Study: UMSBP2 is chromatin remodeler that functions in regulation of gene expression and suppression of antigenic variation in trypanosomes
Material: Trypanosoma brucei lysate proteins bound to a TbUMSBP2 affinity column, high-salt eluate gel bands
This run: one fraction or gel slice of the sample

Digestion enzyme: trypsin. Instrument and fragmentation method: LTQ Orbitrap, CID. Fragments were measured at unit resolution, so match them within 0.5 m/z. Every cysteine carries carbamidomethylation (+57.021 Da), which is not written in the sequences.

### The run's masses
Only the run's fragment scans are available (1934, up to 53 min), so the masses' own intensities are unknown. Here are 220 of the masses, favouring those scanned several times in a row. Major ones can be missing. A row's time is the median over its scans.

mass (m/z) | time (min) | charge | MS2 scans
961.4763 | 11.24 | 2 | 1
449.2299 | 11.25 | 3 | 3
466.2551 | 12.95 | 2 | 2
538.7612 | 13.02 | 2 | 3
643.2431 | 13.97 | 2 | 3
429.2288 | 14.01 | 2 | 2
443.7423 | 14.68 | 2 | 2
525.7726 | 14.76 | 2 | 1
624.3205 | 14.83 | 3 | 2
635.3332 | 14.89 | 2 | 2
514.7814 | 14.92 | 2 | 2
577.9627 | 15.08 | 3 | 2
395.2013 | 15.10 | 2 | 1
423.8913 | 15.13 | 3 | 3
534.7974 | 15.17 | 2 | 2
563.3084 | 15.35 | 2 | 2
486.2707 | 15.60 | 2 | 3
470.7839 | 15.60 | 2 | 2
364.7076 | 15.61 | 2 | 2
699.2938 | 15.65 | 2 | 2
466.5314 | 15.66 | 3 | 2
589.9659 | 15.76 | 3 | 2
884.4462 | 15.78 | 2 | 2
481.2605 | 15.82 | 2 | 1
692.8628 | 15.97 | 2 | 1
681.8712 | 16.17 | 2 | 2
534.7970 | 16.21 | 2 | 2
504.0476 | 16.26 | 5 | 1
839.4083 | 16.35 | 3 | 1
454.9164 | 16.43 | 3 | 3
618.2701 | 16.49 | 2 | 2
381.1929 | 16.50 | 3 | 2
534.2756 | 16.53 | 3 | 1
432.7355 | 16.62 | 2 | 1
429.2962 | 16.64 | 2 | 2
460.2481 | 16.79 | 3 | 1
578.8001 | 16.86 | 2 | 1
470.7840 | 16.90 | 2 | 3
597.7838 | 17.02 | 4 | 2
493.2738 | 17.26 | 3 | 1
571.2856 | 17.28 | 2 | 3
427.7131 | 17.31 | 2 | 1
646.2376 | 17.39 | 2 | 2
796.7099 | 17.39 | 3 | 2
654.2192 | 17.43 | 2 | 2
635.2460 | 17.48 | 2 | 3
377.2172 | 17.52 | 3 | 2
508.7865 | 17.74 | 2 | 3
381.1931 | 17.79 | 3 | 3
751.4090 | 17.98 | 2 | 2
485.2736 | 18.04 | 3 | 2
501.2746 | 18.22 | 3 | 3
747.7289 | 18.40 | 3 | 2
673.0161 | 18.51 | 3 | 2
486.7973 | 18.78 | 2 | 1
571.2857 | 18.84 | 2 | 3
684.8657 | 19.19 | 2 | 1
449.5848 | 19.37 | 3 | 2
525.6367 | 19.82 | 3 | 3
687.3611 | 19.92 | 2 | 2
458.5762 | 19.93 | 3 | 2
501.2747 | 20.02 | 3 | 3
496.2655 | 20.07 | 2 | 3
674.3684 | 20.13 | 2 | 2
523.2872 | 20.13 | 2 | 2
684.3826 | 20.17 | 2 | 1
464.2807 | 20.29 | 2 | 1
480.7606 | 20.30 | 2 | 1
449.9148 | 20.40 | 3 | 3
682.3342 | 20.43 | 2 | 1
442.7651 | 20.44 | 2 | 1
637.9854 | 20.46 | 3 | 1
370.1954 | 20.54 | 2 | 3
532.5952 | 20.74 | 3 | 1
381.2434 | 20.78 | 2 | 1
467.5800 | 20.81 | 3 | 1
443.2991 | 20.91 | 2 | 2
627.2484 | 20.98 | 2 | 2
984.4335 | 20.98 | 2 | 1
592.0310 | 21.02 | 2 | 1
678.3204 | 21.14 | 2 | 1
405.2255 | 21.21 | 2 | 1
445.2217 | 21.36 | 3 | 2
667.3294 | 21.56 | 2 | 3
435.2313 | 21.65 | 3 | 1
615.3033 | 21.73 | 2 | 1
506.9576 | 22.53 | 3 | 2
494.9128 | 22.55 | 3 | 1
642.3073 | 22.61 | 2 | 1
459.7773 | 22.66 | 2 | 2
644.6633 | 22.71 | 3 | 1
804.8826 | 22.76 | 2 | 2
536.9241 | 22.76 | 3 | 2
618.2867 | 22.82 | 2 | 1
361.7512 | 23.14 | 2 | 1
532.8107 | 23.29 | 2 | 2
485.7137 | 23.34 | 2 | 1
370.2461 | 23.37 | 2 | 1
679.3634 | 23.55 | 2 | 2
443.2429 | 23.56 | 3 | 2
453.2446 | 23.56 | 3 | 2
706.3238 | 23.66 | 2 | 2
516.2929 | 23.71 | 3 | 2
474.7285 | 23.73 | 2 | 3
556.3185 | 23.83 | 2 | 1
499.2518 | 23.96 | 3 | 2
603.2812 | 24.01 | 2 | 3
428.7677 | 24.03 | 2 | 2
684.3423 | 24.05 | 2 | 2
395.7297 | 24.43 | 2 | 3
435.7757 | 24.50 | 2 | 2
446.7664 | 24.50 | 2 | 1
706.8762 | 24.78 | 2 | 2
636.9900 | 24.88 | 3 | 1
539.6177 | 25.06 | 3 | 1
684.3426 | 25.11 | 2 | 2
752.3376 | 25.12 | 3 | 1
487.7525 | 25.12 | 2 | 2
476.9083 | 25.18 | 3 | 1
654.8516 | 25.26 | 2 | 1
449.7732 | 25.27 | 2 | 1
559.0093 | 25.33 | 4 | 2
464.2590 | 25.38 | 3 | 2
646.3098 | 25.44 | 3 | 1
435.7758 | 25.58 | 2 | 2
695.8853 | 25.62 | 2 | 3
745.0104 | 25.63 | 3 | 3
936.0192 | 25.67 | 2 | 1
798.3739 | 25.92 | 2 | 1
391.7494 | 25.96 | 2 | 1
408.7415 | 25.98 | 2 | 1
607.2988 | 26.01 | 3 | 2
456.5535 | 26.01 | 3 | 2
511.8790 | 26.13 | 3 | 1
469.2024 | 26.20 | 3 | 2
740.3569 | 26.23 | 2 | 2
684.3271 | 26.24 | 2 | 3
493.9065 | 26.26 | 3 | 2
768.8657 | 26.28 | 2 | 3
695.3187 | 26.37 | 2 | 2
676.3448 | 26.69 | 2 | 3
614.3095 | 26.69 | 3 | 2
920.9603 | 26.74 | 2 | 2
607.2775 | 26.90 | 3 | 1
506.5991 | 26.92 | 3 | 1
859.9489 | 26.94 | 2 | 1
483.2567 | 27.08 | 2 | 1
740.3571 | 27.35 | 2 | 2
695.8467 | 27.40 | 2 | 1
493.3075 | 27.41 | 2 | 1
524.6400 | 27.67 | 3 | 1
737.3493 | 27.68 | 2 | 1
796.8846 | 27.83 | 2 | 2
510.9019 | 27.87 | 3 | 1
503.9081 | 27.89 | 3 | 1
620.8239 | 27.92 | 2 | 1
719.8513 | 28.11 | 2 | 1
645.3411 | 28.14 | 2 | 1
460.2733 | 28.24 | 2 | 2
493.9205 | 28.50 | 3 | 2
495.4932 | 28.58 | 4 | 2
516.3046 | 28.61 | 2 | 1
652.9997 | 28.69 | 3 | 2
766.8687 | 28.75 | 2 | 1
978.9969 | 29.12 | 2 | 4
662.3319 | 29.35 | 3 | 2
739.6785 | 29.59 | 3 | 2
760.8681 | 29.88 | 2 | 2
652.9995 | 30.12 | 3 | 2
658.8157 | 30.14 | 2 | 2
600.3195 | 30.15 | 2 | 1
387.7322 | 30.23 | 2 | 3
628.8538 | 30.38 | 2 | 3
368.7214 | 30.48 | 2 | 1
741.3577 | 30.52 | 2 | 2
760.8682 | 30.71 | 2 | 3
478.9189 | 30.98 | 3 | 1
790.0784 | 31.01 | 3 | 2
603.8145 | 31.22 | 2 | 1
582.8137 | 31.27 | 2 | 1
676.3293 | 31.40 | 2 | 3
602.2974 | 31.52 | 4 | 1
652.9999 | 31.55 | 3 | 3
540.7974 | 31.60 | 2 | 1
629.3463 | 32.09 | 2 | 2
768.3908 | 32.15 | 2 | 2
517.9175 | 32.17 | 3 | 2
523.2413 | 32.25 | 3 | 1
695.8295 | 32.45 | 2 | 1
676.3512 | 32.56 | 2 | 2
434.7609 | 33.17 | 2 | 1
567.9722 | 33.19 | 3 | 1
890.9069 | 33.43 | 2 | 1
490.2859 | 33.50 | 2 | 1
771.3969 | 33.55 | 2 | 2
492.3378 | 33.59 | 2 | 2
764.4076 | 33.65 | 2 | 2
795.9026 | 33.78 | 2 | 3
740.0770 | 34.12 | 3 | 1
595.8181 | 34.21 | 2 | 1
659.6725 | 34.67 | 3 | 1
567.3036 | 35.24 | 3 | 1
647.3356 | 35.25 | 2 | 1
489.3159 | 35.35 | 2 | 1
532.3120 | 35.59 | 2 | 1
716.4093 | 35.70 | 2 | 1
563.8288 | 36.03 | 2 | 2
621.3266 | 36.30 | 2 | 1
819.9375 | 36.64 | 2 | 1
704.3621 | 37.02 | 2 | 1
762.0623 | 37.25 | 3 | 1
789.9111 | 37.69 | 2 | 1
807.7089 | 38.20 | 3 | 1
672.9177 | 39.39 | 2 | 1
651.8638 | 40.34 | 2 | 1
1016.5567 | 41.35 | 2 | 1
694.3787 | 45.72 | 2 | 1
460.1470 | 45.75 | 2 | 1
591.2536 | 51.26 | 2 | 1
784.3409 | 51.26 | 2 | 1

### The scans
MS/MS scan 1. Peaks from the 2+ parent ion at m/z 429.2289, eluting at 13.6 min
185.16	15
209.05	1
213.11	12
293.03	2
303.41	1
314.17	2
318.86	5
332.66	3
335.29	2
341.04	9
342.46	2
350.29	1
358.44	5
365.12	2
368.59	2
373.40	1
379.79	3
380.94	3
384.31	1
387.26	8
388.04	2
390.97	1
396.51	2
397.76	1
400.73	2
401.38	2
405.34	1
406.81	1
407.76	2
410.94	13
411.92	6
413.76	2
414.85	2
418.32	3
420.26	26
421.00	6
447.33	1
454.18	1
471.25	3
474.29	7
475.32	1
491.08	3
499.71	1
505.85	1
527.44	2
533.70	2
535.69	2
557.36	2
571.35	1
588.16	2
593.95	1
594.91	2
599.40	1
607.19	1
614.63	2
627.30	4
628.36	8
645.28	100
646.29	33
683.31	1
Explained peaks:
645.28	y6+
646.29	y6+ isotope
420.26	prec-H2O++
185.16	a2+
213.11	b2+
387.26	y3+
628.36	y6-NH3+
474.29	y4+
627.30	y6-H2O+
379.79	y7++
471.25	b5+
475.32	y4+ isotope
Likeliest peptide: VIGNSPDR, more likely than not, 80%; VLGNSPDR, less likely, 20%

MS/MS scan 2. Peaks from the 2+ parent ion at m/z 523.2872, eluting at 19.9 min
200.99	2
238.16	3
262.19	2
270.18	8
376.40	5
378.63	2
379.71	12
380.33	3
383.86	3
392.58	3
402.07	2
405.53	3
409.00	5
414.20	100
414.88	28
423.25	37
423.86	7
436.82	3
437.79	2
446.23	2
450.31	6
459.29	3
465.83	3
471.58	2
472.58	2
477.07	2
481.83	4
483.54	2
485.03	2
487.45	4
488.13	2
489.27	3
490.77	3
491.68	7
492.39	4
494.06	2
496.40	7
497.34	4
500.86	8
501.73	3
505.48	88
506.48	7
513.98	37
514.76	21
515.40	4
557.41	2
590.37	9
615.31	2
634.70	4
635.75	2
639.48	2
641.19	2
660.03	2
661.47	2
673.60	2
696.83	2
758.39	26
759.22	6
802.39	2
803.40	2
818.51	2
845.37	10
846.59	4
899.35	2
Explained peaks:
414.20	y8-H2O++
423.25	y8++
513.98	prec-H2O++
758.39	y7+
379.71	y7++
845.37	y8+
590.37	y5+
270.18	b3-H2O+
759.22	y7+ isotope
376.40	y3+
489.27	y4+
661.47	y6+
262.19	y2+
Likeliest peptide: LSSPATLNSR, almost certain, 99%

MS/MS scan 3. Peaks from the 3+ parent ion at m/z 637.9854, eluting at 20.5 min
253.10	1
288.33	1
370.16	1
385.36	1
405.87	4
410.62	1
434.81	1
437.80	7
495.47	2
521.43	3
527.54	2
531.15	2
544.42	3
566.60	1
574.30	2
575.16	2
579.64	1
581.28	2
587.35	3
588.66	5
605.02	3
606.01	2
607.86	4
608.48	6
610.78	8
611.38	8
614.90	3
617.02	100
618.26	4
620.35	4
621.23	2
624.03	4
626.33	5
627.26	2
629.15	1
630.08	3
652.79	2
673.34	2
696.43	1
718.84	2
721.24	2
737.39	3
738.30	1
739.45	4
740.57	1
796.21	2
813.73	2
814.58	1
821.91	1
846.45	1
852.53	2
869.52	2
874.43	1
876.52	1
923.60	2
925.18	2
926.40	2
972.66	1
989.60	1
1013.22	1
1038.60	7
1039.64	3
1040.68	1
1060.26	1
Explained peaks:
437.80	y7++
1038.60	b10+
739.45	b7+
587.35	y10++
737.39	y6+
1039.64	b10+ isotope
521.43	y4+
852.53	b8+
652.79	b12++
740.57	b7+ isotope
738.30	y6+ isotope
Likeliest peptide: LRDSPAVIADHESAQM(+15.99)R, almost certain, 99%

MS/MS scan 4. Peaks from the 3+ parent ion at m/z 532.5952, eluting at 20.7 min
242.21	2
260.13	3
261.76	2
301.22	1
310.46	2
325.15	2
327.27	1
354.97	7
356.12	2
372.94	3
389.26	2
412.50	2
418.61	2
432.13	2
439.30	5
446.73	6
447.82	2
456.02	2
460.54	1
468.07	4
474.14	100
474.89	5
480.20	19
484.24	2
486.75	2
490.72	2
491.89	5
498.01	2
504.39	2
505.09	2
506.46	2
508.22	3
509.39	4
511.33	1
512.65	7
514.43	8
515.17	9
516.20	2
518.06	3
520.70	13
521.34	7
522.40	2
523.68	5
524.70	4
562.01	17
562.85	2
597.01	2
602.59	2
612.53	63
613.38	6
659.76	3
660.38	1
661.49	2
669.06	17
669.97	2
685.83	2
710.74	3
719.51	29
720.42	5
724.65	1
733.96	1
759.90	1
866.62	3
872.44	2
Explained peaks:
474.14	b5+
612.53	y11++
719.51	y13++
480.20	y13+++ or b10-H2O++
562.01	y10++
669.06	y12++
446.73	y8++
260.13	b3+
Likeliest peptide: SATITDDGESPHPLR, almost certain, 99%

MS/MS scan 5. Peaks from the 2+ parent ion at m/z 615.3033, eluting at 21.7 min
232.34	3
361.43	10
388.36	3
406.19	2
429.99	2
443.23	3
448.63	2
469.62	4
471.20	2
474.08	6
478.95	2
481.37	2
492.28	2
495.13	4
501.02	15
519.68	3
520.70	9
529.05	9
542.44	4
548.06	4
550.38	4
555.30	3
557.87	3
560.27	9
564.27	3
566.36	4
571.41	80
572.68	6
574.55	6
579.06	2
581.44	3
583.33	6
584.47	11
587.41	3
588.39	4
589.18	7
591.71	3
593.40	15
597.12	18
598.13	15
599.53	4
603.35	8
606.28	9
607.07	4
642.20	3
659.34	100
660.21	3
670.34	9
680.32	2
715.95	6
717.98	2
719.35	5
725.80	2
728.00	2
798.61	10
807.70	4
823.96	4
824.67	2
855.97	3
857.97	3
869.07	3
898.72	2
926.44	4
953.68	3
Explained peaks:
659.34	b5+
571.41	y5+
798.61	y7+
361.43	y3+
670.34	y6+
606.28	prec-H2O++
560.27	b4+
520.70	y9++
926.44	y8+
660.21	b5+ isotope
232.34	y2+
Likeliest peptide: (+42.01)-M(+15.99)NQQVPIEGR, almost certain, 99%

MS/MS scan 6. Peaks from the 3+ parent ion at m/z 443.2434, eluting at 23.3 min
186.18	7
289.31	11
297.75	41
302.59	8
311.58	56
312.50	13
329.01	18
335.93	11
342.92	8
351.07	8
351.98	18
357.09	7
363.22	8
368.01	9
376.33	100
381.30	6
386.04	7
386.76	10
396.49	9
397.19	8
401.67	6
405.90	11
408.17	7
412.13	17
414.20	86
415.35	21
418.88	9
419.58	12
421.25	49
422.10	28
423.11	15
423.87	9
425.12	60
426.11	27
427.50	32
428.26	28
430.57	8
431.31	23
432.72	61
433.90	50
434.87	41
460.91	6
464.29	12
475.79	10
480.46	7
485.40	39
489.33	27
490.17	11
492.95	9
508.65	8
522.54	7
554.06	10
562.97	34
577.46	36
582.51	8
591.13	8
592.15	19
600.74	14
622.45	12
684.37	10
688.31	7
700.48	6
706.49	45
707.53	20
Explained peaks:
376.33	b6++
414.20	b3+
432.72	b7++
311.58	b5++
706.49	y6+
485.40	b4+
577.46	y5+
562.97	b9++
489.33	b8++
415.35	b3+ isotope
707.53	y6+ isotope
464.29	y4+
622.45	b5+
289.31	y5++
397.19	b3-NH3+
351.07	y3+
582.51	b10-H2O++
480.46	b8-H2O++
522.54	y9++
186.18	y2-H2O+
Likeliest peptide: RQEAHEILFGK, almost certain, 99%

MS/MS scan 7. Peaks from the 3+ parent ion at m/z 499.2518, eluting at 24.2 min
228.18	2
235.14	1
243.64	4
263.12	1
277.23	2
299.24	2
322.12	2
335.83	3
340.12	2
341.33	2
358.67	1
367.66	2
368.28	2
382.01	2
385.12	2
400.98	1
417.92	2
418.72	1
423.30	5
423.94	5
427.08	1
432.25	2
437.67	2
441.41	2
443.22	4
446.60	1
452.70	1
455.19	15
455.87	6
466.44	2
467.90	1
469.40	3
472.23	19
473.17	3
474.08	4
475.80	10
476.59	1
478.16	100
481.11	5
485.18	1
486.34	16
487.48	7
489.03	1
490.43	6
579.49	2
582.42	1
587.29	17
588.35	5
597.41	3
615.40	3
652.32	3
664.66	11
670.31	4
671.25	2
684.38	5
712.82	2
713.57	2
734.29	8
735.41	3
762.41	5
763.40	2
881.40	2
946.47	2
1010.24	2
Explained peaks:
472.23	b4+
587.29	b5+
486.34	y4+
455.19	y7++ or b4-NH3+
734.29	b6+
487.48	y4+ isotope
588.35	b5+ isotope
762.41	y6+
670.31	y11++
243.64	y4++
735.41	b6+ isotope
473.17	b4+ isotope
597.41	y5-H2O+
615.40	y5+
763.40	y6+ isotope
Likeliest peptide: RAPFDM(+15.99)FEPNKK, almost certain, 99%

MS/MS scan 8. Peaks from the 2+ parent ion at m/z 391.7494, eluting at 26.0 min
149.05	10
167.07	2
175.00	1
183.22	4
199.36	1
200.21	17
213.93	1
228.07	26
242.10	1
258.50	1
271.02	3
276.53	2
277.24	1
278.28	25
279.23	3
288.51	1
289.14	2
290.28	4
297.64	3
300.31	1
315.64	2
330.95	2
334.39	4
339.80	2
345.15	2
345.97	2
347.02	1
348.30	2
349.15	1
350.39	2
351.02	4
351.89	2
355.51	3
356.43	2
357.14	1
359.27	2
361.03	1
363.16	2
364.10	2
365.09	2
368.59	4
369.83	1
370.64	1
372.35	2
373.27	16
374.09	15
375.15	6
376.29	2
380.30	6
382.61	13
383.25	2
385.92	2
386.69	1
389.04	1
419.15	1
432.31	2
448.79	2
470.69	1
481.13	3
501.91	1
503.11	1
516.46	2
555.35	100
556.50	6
Explained peaks:
555.35	y5+
228.07	b2+
278.28	y5++
200.21	a2+
382.61	prec-H2O++
556.50	y5+ isotope
Likeliest peptide: NLPVALR, highly likely, 85%

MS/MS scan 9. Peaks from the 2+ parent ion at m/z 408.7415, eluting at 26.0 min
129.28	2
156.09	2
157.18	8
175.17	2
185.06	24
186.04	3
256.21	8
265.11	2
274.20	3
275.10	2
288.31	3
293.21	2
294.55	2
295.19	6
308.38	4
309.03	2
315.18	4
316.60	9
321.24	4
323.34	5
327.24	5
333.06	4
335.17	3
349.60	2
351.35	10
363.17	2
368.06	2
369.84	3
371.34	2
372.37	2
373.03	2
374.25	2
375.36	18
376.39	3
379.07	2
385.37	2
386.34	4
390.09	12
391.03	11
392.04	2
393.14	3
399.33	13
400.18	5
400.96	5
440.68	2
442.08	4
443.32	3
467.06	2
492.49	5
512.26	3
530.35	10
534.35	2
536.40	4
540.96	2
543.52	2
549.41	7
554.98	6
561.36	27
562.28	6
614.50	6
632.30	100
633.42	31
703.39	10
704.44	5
Explained peaks:
632.30	y5+
633.42	y5+ isotope
561.36	y4+
185.06	b2+
375.36	y3+
703.39	y6+
316.60	y5++
562.28	y4+ isotope
704.44	y6+ isotope
274.20	y2+
376.39	y3+ isotope
175.17	y1+
Likeliest peptide: IAAWTVR, almost certain, 99%

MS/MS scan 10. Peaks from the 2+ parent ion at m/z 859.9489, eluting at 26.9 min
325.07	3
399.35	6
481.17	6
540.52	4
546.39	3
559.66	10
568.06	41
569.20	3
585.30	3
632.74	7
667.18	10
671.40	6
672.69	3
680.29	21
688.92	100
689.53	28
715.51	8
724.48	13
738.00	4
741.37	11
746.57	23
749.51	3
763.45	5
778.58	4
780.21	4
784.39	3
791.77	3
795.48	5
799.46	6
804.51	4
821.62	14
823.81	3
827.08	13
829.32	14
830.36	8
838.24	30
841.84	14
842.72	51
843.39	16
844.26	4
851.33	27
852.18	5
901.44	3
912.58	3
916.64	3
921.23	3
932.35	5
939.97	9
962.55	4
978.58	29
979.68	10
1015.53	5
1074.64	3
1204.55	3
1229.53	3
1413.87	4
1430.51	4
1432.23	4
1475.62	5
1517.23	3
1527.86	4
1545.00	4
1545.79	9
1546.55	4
Explained peaks:
688.92	y11++
568.06	y9++
838.24	b7+
978.58	y8+
746.57	y12++
821.62	b7-NH3+
724.48	b6-NH3+
741.37	b6+
979.68	y8+ isotope
763.45	y6-NH3+
1413.87	b12-NH3+
1527.86	b13-NH3+
585.30	b5+
325.07	b3-H2O+
1074.64	a9+
Likeliest peptide: NLDIERPTYTNLNR, almost certain, 99%

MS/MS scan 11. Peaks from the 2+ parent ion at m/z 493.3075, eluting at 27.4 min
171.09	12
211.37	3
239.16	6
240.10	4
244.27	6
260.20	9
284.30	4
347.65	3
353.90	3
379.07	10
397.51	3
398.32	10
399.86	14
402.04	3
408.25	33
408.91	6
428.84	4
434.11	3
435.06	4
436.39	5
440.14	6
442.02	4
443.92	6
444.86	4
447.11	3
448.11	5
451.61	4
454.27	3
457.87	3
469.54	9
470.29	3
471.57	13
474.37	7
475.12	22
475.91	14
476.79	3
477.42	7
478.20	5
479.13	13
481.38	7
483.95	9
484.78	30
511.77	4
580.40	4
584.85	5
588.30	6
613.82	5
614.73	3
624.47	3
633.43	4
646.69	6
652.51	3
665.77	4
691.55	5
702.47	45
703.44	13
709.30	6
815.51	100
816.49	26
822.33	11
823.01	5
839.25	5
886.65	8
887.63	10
Explained peaks:
815.51	y7+
702.47	y6+
408.25	y7++
484.78	prec-H2O++
816.49	y7+ isotope
703.44	y6+ isotope
171.09	b2+
398.32	b4+
260.20	y2+
886.65	y8+
474.37	y4+
588.30	y5+
284.30	b3+
Likeliest peptide: VALNNTLLK, almost certain, 99%

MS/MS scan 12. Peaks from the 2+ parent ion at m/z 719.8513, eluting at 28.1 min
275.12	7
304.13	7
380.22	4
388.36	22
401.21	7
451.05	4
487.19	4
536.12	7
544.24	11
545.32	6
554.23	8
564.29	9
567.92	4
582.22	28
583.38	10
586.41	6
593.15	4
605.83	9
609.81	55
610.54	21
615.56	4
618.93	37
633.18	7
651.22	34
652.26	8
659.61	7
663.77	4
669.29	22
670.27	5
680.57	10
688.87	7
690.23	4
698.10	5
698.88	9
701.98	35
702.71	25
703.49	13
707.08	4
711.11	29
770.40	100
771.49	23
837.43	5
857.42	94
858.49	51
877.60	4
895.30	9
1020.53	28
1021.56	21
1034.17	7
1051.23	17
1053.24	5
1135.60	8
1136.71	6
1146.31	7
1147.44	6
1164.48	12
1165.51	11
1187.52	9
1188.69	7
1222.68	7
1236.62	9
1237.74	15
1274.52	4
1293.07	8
Explained peaks:
770.40	y8+
857.42	y9+
609.81	y12-H2O++
858.49	y9+ isotope
618.93	y12++
651.22	b6-H2O+
711.11	prec-H2O++
582.22	b5+
1020.53	y10+
771.49	y8+ isotope
669.29	b6+
388.36	y4+
1021.56	y10+ isotope
1164.48	b11+
544.24	y6+
583.38	b5+ isotope
1236.62	y12+
564.29	b5-H2O+
895.30	b8+
554.23	a5+
1135.60	y11+
652.26	b6-H2O+ isotope
304.13	b3+
401.21	b4-H2O+
275.12	y3+
1136.71	y11+ isotope
670.27	b6+ isotope
487.19	y5+
1274.52	b13-H2O+
Likeliest peptide: AMTDYSPEGVIGAK, almost certain, 99%

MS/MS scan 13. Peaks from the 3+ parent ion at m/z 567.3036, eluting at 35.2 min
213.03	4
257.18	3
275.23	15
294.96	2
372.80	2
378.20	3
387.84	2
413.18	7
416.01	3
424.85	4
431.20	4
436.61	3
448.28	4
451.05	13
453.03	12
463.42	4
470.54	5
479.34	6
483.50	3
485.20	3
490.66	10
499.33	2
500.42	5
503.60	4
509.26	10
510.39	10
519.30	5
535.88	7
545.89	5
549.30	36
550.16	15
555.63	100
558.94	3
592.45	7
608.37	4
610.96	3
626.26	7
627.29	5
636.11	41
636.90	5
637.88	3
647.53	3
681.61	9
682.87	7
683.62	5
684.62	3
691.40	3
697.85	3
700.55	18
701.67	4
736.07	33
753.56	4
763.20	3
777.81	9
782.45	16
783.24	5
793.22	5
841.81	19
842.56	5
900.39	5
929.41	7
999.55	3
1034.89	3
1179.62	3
Explained peaks:
636.11	y11++
736.07	y13++
700.55	y12++
782.45	b8-H2O+
275.23	y2+
451.05	y7++
535.88	y9++
592.45	y10++
413.18	b4-NH3+
900.39	y7+
753.56	y6+
999.55	y8+
257.18	y2-H2O+
Likeliest peptide: QTAESLAVFSYLDKK, almost certain, 99%

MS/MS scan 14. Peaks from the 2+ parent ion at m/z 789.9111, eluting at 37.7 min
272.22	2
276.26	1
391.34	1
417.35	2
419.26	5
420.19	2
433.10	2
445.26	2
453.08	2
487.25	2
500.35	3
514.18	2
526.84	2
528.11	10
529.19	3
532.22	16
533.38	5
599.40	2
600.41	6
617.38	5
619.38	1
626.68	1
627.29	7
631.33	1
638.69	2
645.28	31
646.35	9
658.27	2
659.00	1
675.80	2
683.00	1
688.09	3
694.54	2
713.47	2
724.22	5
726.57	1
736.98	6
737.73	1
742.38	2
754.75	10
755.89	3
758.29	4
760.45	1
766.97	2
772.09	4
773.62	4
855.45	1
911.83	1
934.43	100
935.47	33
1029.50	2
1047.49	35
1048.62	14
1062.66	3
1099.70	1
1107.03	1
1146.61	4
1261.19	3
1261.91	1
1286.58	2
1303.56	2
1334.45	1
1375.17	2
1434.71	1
Explained peaks:
934.43	y8+
1047.49	y9+
935.47	y8+ isotope
645.28	b6+
532.22	b5+
1048.62	y9+ isotope
646.35	b6+ isotope
627.29	b6-H2O+
419.26	y7++
533.38	b5+ isotope
724.22	y6+
617.38	a6+
1146.61	y10+
688.09	y12++
742.38	b7+
855.45	b8+
Likeliest peptide: GFIDVLPIDM(+15.99)SVEK, almost certain, 99%

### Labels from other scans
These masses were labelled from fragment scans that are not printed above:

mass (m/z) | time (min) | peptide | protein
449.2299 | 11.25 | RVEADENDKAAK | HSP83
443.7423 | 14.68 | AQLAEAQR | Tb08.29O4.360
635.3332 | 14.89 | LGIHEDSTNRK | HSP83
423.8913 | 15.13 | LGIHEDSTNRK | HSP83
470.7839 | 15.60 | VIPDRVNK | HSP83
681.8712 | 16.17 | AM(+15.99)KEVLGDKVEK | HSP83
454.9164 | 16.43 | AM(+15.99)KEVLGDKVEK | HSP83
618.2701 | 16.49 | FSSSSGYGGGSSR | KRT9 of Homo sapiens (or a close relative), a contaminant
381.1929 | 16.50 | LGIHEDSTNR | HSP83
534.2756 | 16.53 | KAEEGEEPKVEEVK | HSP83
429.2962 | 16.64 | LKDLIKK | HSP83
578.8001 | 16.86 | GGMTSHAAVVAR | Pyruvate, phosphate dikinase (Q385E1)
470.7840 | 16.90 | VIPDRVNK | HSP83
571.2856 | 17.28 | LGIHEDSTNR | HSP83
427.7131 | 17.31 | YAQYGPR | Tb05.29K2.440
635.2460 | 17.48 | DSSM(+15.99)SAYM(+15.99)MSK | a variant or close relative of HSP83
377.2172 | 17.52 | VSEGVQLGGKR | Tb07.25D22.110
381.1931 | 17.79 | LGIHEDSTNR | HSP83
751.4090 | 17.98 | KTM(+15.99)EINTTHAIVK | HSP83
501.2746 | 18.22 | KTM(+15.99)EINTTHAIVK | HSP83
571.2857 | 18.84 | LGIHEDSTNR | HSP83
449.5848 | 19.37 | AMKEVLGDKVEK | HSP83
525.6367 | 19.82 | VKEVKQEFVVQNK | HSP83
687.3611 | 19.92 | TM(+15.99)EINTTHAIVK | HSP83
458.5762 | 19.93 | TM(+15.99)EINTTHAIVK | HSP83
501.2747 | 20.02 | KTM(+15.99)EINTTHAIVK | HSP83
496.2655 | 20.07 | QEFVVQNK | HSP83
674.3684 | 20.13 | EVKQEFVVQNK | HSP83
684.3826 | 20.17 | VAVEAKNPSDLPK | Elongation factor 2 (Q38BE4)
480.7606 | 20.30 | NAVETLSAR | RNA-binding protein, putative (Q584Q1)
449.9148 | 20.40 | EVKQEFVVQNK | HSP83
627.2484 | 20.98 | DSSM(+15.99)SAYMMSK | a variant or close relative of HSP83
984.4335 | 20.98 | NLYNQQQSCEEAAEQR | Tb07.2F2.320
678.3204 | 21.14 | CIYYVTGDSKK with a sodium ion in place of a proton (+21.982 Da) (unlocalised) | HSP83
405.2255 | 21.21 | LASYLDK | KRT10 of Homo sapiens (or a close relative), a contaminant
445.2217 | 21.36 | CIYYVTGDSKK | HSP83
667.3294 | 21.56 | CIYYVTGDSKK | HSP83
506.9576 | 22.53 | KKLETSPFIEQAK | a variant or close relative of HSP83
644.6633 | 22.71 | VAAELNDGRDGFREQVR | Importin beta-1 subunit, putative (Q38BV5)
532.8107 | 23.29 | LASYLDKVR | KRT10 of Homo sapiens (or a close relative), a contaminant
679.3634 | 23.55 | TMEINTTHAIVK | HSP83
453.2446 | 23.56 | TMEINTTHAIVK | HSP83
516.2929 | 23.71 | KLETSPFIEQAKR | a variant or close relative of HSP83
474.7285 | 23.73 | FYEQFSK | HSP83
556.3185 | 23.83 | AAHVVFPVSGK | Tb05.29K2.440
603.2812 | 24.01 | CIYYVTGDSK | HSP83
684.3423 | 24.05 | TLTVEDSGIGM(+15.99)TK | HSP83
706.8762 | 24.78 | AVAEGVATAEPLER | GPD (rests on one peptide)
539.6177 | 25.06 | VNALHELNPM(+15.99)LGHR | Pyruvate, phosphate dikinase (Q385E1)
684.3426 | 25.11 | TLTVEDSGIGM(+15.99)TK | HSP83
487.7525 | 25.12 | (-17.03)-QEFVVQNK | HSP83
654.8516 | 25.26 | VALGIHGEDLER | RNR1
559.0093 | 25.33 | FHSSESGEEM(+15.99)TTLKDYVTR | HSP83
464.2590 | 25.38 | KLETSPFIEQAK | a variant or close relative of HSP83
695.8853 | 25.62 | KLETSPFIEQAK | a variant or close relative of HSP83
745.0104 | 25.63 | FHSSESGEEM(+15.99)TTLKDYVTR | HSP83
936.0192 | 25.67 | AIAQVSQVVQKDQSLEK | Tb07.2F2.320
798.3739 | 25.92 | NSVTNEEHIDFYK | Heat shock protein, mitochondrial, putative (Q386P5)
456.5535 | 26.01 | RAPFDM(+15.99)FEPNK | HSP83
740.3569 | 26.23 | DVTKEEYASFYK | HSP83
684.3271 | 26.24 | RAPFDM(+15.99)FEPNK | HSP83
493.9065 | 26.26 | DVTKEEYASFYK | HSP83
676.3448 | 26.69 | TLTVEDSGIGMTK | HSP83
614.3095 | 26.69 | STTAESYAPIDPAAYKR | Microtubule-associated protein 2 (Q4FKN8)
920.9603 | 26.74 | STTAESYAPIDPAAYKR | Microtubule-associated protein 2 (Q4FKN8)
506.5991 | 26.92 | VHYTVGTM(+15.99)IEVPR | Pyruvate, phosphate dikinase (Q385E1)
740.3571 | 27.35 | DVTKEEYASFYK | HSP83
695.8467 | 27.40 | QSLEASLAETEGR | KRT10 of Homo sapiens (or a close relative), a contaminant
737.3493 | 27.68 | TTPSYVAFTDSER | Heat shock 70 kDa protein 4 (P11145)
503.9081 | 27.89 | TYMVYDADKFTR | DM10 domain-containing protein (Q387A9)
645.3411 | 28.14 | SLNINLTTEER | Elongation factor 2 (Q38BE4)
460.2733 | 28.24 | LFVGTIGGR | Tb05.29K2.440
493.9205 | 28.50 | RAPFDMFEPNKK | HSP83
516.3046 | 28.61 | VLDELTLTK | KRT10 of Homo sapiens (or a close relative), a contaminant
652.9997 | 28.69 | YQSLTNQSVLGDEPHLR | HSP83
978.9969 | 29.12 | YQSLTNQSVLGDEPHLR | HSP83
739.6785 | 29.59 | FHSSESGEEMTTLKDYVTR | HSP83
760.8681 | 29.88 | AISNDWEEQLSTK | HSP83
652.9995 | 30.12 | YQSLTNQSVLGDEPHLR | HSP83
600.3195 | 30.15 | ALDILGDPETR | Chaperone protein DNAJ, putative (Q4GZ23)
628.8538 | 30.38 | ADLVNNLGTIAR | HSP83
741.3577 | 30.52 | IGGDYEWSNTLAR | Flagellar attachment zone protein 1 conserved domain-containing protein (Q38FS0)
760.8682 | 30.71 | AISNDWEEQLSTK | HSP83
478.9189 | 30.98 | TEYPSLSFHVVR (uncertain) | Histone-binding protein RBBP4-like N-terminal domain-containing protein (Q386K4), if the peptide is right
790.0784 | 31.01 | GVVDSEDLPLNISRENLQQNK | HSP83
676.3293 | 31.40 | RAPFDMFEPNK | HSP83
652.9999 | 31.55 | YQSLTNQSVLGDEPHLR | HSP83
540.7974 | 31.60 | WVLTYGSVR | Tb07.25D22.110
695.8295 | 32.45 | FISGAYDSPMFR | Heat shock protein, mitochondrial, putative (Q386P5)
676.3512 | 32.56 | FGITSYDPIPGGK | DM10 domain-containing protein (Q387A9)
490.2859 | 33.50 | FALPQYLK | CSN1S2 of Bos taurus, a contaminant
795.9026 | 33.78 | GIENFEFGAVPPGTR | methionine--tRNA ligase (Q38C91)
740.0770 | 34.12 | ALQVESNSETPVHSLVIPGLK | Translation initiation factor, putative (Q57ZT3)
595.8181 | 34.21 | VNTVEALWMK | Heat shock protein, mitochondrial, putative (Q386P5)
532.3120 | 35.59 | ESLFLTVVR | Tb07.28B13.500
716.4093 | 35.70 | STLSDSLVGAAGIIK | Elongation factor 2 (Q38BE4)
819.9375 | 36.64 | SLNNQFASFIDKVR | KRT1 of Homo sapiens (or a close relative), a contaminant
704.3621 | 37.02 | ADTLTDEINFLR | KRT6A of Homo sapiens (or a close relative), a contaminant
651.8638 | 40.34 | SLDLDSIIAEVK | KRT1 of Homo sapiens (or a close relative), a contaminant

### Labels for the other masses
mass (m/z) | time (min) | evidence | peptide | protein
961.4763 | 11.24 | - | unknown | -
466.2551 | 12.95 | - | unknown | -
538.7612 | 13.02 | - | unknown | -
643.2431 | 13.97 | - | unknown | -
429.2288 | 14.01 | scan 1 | VIGNSPDR (I or L uncertain) | Tb07.25D22.110
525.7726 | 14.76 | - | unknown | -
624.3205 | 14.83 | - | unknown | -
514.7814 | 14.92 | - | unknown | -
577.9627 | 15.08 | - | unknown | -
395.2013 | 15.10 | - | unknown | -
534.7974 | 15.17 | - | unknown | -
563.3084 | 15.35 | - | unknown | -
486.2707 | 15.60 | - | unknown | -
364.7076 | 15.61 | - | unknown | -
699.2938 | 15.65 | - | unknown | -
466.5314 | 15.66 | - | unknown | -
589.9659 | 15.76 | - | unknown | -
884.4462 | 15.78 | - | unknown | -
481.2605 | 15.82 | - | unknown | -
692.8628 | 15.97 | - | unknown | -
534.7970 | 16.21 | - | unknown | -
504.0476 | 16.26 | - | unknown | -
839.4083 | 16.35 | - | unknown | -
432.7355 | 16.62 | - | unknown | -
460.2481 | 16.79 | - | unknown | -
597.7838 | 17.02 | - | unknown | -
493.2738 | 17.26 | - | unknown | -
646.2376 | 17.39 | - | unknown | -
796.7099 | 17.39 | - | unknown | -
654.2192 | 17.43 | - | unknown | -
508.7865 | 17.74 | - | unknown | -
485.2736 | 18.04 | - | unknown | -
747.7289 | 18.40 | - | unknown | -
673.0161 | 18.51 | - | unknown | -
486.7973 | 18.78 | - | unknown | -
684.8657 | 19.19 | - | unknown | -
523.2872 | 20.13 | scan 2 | LSSPATLNSR | Trypsin (P00761) of Sus scrofa, a contaminant
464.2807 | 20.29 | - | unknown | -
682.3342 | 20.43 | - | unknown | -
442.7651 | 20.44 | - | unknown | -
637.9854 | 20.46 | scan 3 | LRDSPAVIADHESAQM(+15.99)R | Heat shock protein, mitochondrial, putative (Q386P5)
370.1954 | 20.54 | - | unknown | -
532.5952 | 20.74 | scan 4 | SATITDDGESPHPLR | Elongation factor 2 (Q38BE4)
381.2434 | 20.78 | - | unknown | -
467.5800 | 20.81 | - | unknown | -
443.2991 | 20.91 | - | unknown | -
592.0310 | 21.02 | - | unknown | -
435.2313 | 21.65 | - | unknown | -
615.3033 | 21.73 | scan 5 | (+42.01)-M(+15.99)NQQVPIEGR | 3B10.125
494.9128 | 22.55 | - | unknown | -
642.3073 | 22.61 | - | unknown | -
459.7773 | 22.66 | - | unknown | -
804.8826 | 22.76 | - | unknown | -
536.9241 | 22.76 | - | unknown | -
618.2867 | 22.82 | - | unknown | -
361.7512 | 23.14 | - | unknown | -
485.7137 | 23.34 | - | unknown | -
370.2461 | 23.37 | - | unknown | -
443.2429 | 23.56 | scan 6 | RQEAHEILFGK | Eukaryotic translation initiation factor 3 subunit 8, putative (Q38AD5)
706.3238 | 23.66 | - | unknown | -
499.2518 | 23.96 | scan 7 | RAPFDM(+15.99)FEPNKK | HSP83
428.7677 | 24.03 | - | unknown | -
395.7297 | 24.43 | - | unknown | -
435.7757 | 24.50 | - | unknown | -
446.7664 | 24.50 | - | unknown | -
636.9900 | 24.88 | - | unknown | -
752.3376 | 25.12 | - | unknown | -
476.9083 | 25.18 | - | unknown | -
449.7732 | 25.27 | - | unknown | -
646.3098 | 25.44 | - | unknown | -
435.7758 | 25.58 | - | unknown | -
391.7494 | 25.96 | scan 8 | NLPVALR | Importin beta-1 subunit, putative (Q38BV5)
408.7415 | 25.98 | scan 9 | IAAWTVR | Flagellar radial spoke component, putative (Q385W9)
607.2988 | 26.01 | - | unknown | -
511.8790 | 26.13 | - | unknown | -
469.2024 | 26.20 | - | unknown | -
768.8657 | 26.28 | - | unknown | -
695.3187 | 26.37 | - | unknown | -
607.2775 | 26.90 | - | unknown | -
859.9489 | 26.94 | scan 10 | NLDIERPTYTNLNR | Tubulin alpha chain (Q4GYY5)
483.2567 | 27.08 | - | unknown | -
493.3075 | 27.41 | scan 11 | VALNNTLLK | RNA-binding protein, putative (Q584Q1)
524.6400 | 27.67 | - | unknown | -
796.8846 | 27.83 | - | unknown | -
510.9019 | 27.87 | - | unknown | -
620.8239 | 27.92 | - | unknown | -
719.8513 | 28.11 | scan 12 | AMTDYSPEGVIGAK | DM10 domain-containing protein (Q387A9)
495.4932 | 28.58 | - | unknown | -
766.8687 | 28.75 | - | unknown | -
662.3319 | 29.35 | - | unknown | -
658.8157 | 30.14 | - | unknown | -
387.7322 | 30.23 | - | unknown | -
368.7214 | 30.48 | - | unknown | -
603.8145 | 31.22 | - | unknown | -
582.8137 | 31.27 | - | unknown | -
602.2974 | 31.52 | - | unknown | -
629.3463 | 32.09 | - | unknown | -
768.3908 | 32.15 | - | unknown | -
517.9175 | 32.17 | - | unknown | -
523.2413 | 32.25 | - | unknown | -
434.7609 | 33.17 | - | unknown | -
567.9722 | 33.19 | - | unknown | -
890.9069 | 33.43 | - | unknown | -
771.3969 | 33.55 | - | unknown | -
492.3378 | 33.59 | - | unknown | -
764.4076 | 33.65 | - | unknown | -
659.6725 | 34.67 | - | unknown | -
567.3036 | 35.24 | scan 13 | QTAESLAVFSYLDKK | methionine--tRNA ligase (Q38C91)
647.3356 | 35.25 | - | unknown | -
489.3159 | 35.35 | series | probably a PEG-type polymer or detergent, one of a series with steps of C2H4O | -
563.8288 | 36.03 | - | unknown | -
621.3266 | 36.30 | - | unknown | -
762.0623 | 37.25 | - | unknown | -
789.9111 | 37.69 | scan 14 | GFIDVLPIDM(+15.99)SVEK | Elongation factor G, mitochondrial (Q38BA0)
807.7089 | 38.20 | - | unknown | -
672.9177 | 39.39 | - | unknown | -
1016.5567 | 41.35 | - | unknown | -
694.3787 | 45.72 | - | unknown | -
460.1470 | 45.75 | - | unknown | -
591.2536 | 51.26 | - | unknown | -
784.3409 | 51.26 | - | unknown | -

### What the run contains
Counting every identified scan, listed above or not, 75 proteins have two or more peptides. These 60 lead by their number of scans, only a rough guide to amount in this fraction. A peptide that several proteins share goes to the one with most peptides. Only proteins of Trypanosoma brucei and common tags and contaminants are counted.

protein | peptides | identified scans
Heat shock protein 83 (HSP83, P12861) | 62 | 246
Elongation factor 2 (Tb10.70.2650, Q38BE4) | 30 | 50
Flagellar attachment zone protein 1 conserved domain-containing protein (Tb09.160.1160, Q38FS0) | 28 | 49
Eukaryotic translation initiation factor 3 subunit A (Tb07.2F2.320, Q57VK2) | 29 | 43
methionine--tRNA ligase (Tb10.70.6470, Q38C91) | 26 | 42
Heat shock protein, mitochondrial, putative (Tb11.02.0250, Q386P5) | 29 | 39
DM10 domain-containing protein (Tb11.47.0006, Q387A9) | 27 | 38
Trans sialidase, putative (Tb05.29K2.440, Q57VW9) | 23 | 35
Keratin, type II cytoskeletal 1 (KRT1, P04264, Homo sapiens), a common contaminant | 27 | 34
Trans-sialidase (Tb07.25D22.110, Q57XJ2) | 21 | 31
Pyruvate, phosphate dikinase (Tb11.02.4150, Q385E1) | 21 | 29
Lipophosphoglycan biosynthetic protein, putative (Tb03.28C22.1060, Q57W94) | 15 | 22
Eukaryotic translation initiation factor 3 subunit 8, putative (Tb10.6k15.2220, Q38AD5) | 15 | 21
Keratin, type I cytoskeletal 10 (KRT10, P13645, Homo sapiens), a common contaminant | 17 | 20
Retrotransposon hot spot (RHS) protein, putative (3B10.5, Q584N8) | 17 | 19
Keratin, type I cytoskeletal 9 (KRT9, P35527, Homo sapiens), a common contaminant | 13 | 19
Valosin-containing protein homolog (Tb10.70.1190, Q38B27) | 15 | 18
Elongation factor 1-alpha 1 (TEF1, P86934) | 12 | 17
Trypsin (P00761, Sus scrofa), a common contaminant | 4 | 17
cysteine--tRNA ligase (Tb06.3A7.350, Q585F2) | 12 | 15
Flagellar radial spoke component, putative (Tb11.02.2060, Q385W9) | 8 | 11
Microtubule-associated protein 2 (Tb10.v4.0052, Q4FKN8) | 7 | 10
Prolyl endopeptidase (Tb10.6k15.2520, Q38AG2) | 8 | 8
Retrotransposon hot spot (RHS) protein, putative (3B10.75, Q584N4) | 8 | 8
Ribonucleoside-diphosphate reductase large subunit (RNR1, O15909) | 7 | 8
Keratin, type II cytoskeletal 6A (KRT6A, P02538, Homo sapiens), a common contaminant | 7 | 8
Keratin, type II cytoskeletal 2 epidermal (KRT2, P35908, Homo sapiens), a common contaminant | 7 | 8
Histone-binding protein RBBP4-like N-terminal domain-containing protein (Tb11.02.0570, Q386K4) | 7 | 8
Keratin, type I cytoskeletal 16 (KRT16, P08779, Homo sapiens), a common contaminant | 7 | 7
N-acetyltransferase B complex (NatB) non catalytic subunit (Tb06.28P18.1160, Q585L6) | 7 | 7
C2H2-type domain-containing protein (Tb10.70.5020, Q38BY1) | 7 | 7
Trans-sialidase, putative (30J2.90, Q585U3) | 7 | 7
Heat shock 70 kDa protein 4 (P11145) | 6 | 6
Chaperonin HSP60, mitochondrial (HSP60, Q37683) | 6 | 6
Importin beta-1 subunit, putative (Tb10.70.4720, Q38BV5) | 6 | 6
Translation initiation factor, putative (Tb05.26K5.1010, Q57ZT3) | 6 | 6
Post-transcriptional regulator MKT1 (MKT1, Q587E3) | 5 | 5
C2 domain-containing protein (Tb07.28B13.500, Q57WH0) | 5 | 5
Importin 1 (Tb09.211.4360, Q38D75) | 5 | 5
Retrotransposon hot spot (RHS) protein, putative (3B10.125, D7SGA2) | 5 | 5
Cytoskeleton-associated protein CAP5.5, putative (Tb04.1D20.740, Q57XZ9) | 5 | 5
Probable eukaryotic initiation factor 4A (Tb09.211.3510, Q38DF6) | 5 | 5
NTF2 domain-containing protein (Tb10.70.5500, Q38C20) | 5 | 5
Prolyl endopeptidase (opb, O76728) | 5 | 5
Alpha-S1-casein (CSN1S1, P02662, Bos taurus), a common contaminant | 4 | 4
Retrotransposon hot spot (RHS) protein, putative retrotransposon hot spot protein 4 (RHS4), putative (TB927.1.120, Q8IFI8) | 4 | 4
Heat shock protein, putative (Tb10.389.0880, Q388X2) | 4 | 4
Heat shock 70 kDa protein, mitochondrial, putative (Tb06.4F7.750, Q585X3) | 4 | 4
Nucleolar protein, putative (Tb04.30O21.90, Q583H8) | 4 | 4
Albumin (ALB, P02769, Bos taurus), a common contaminant | 3 | 4
Uncharacterized protein (Tb09.211.1800, Q38DX4) | 3 | 4
Tubulin alpha chain (TB927.1.2340, Q4GYY5) | 3 | 4
ATP-dependent 6-phosphofructokinase (pfk, O15648) | 3 | 3
73 kDa paraflagellar rod protein (PFRC, Q26789) | 3 | 3
Alpha-S2-casein (CSN1S2, P02663, Bos taurus), a common contaminant | 3 | 3
Keratin, type II cytoskeletal 5 (KRT5, P13647, Homo sapiens), a common contaminant | 3 | 3
Keratin, type I cytoskeletal 14 (KRT14, P02533, Homo sapiens), a common contaminant | 3 | 3
Aconitate hydratase (Tb10.61.2880, Q388J9) | 3 | 3
Retrotransposon hot spot (RHS) protein, putative (25N24.85, Q585H2) | 3 | 3
Retrotransposon hotspot (RHS) protein 1 (Tb927.5.295b, B2ZWB7) | 3 | 3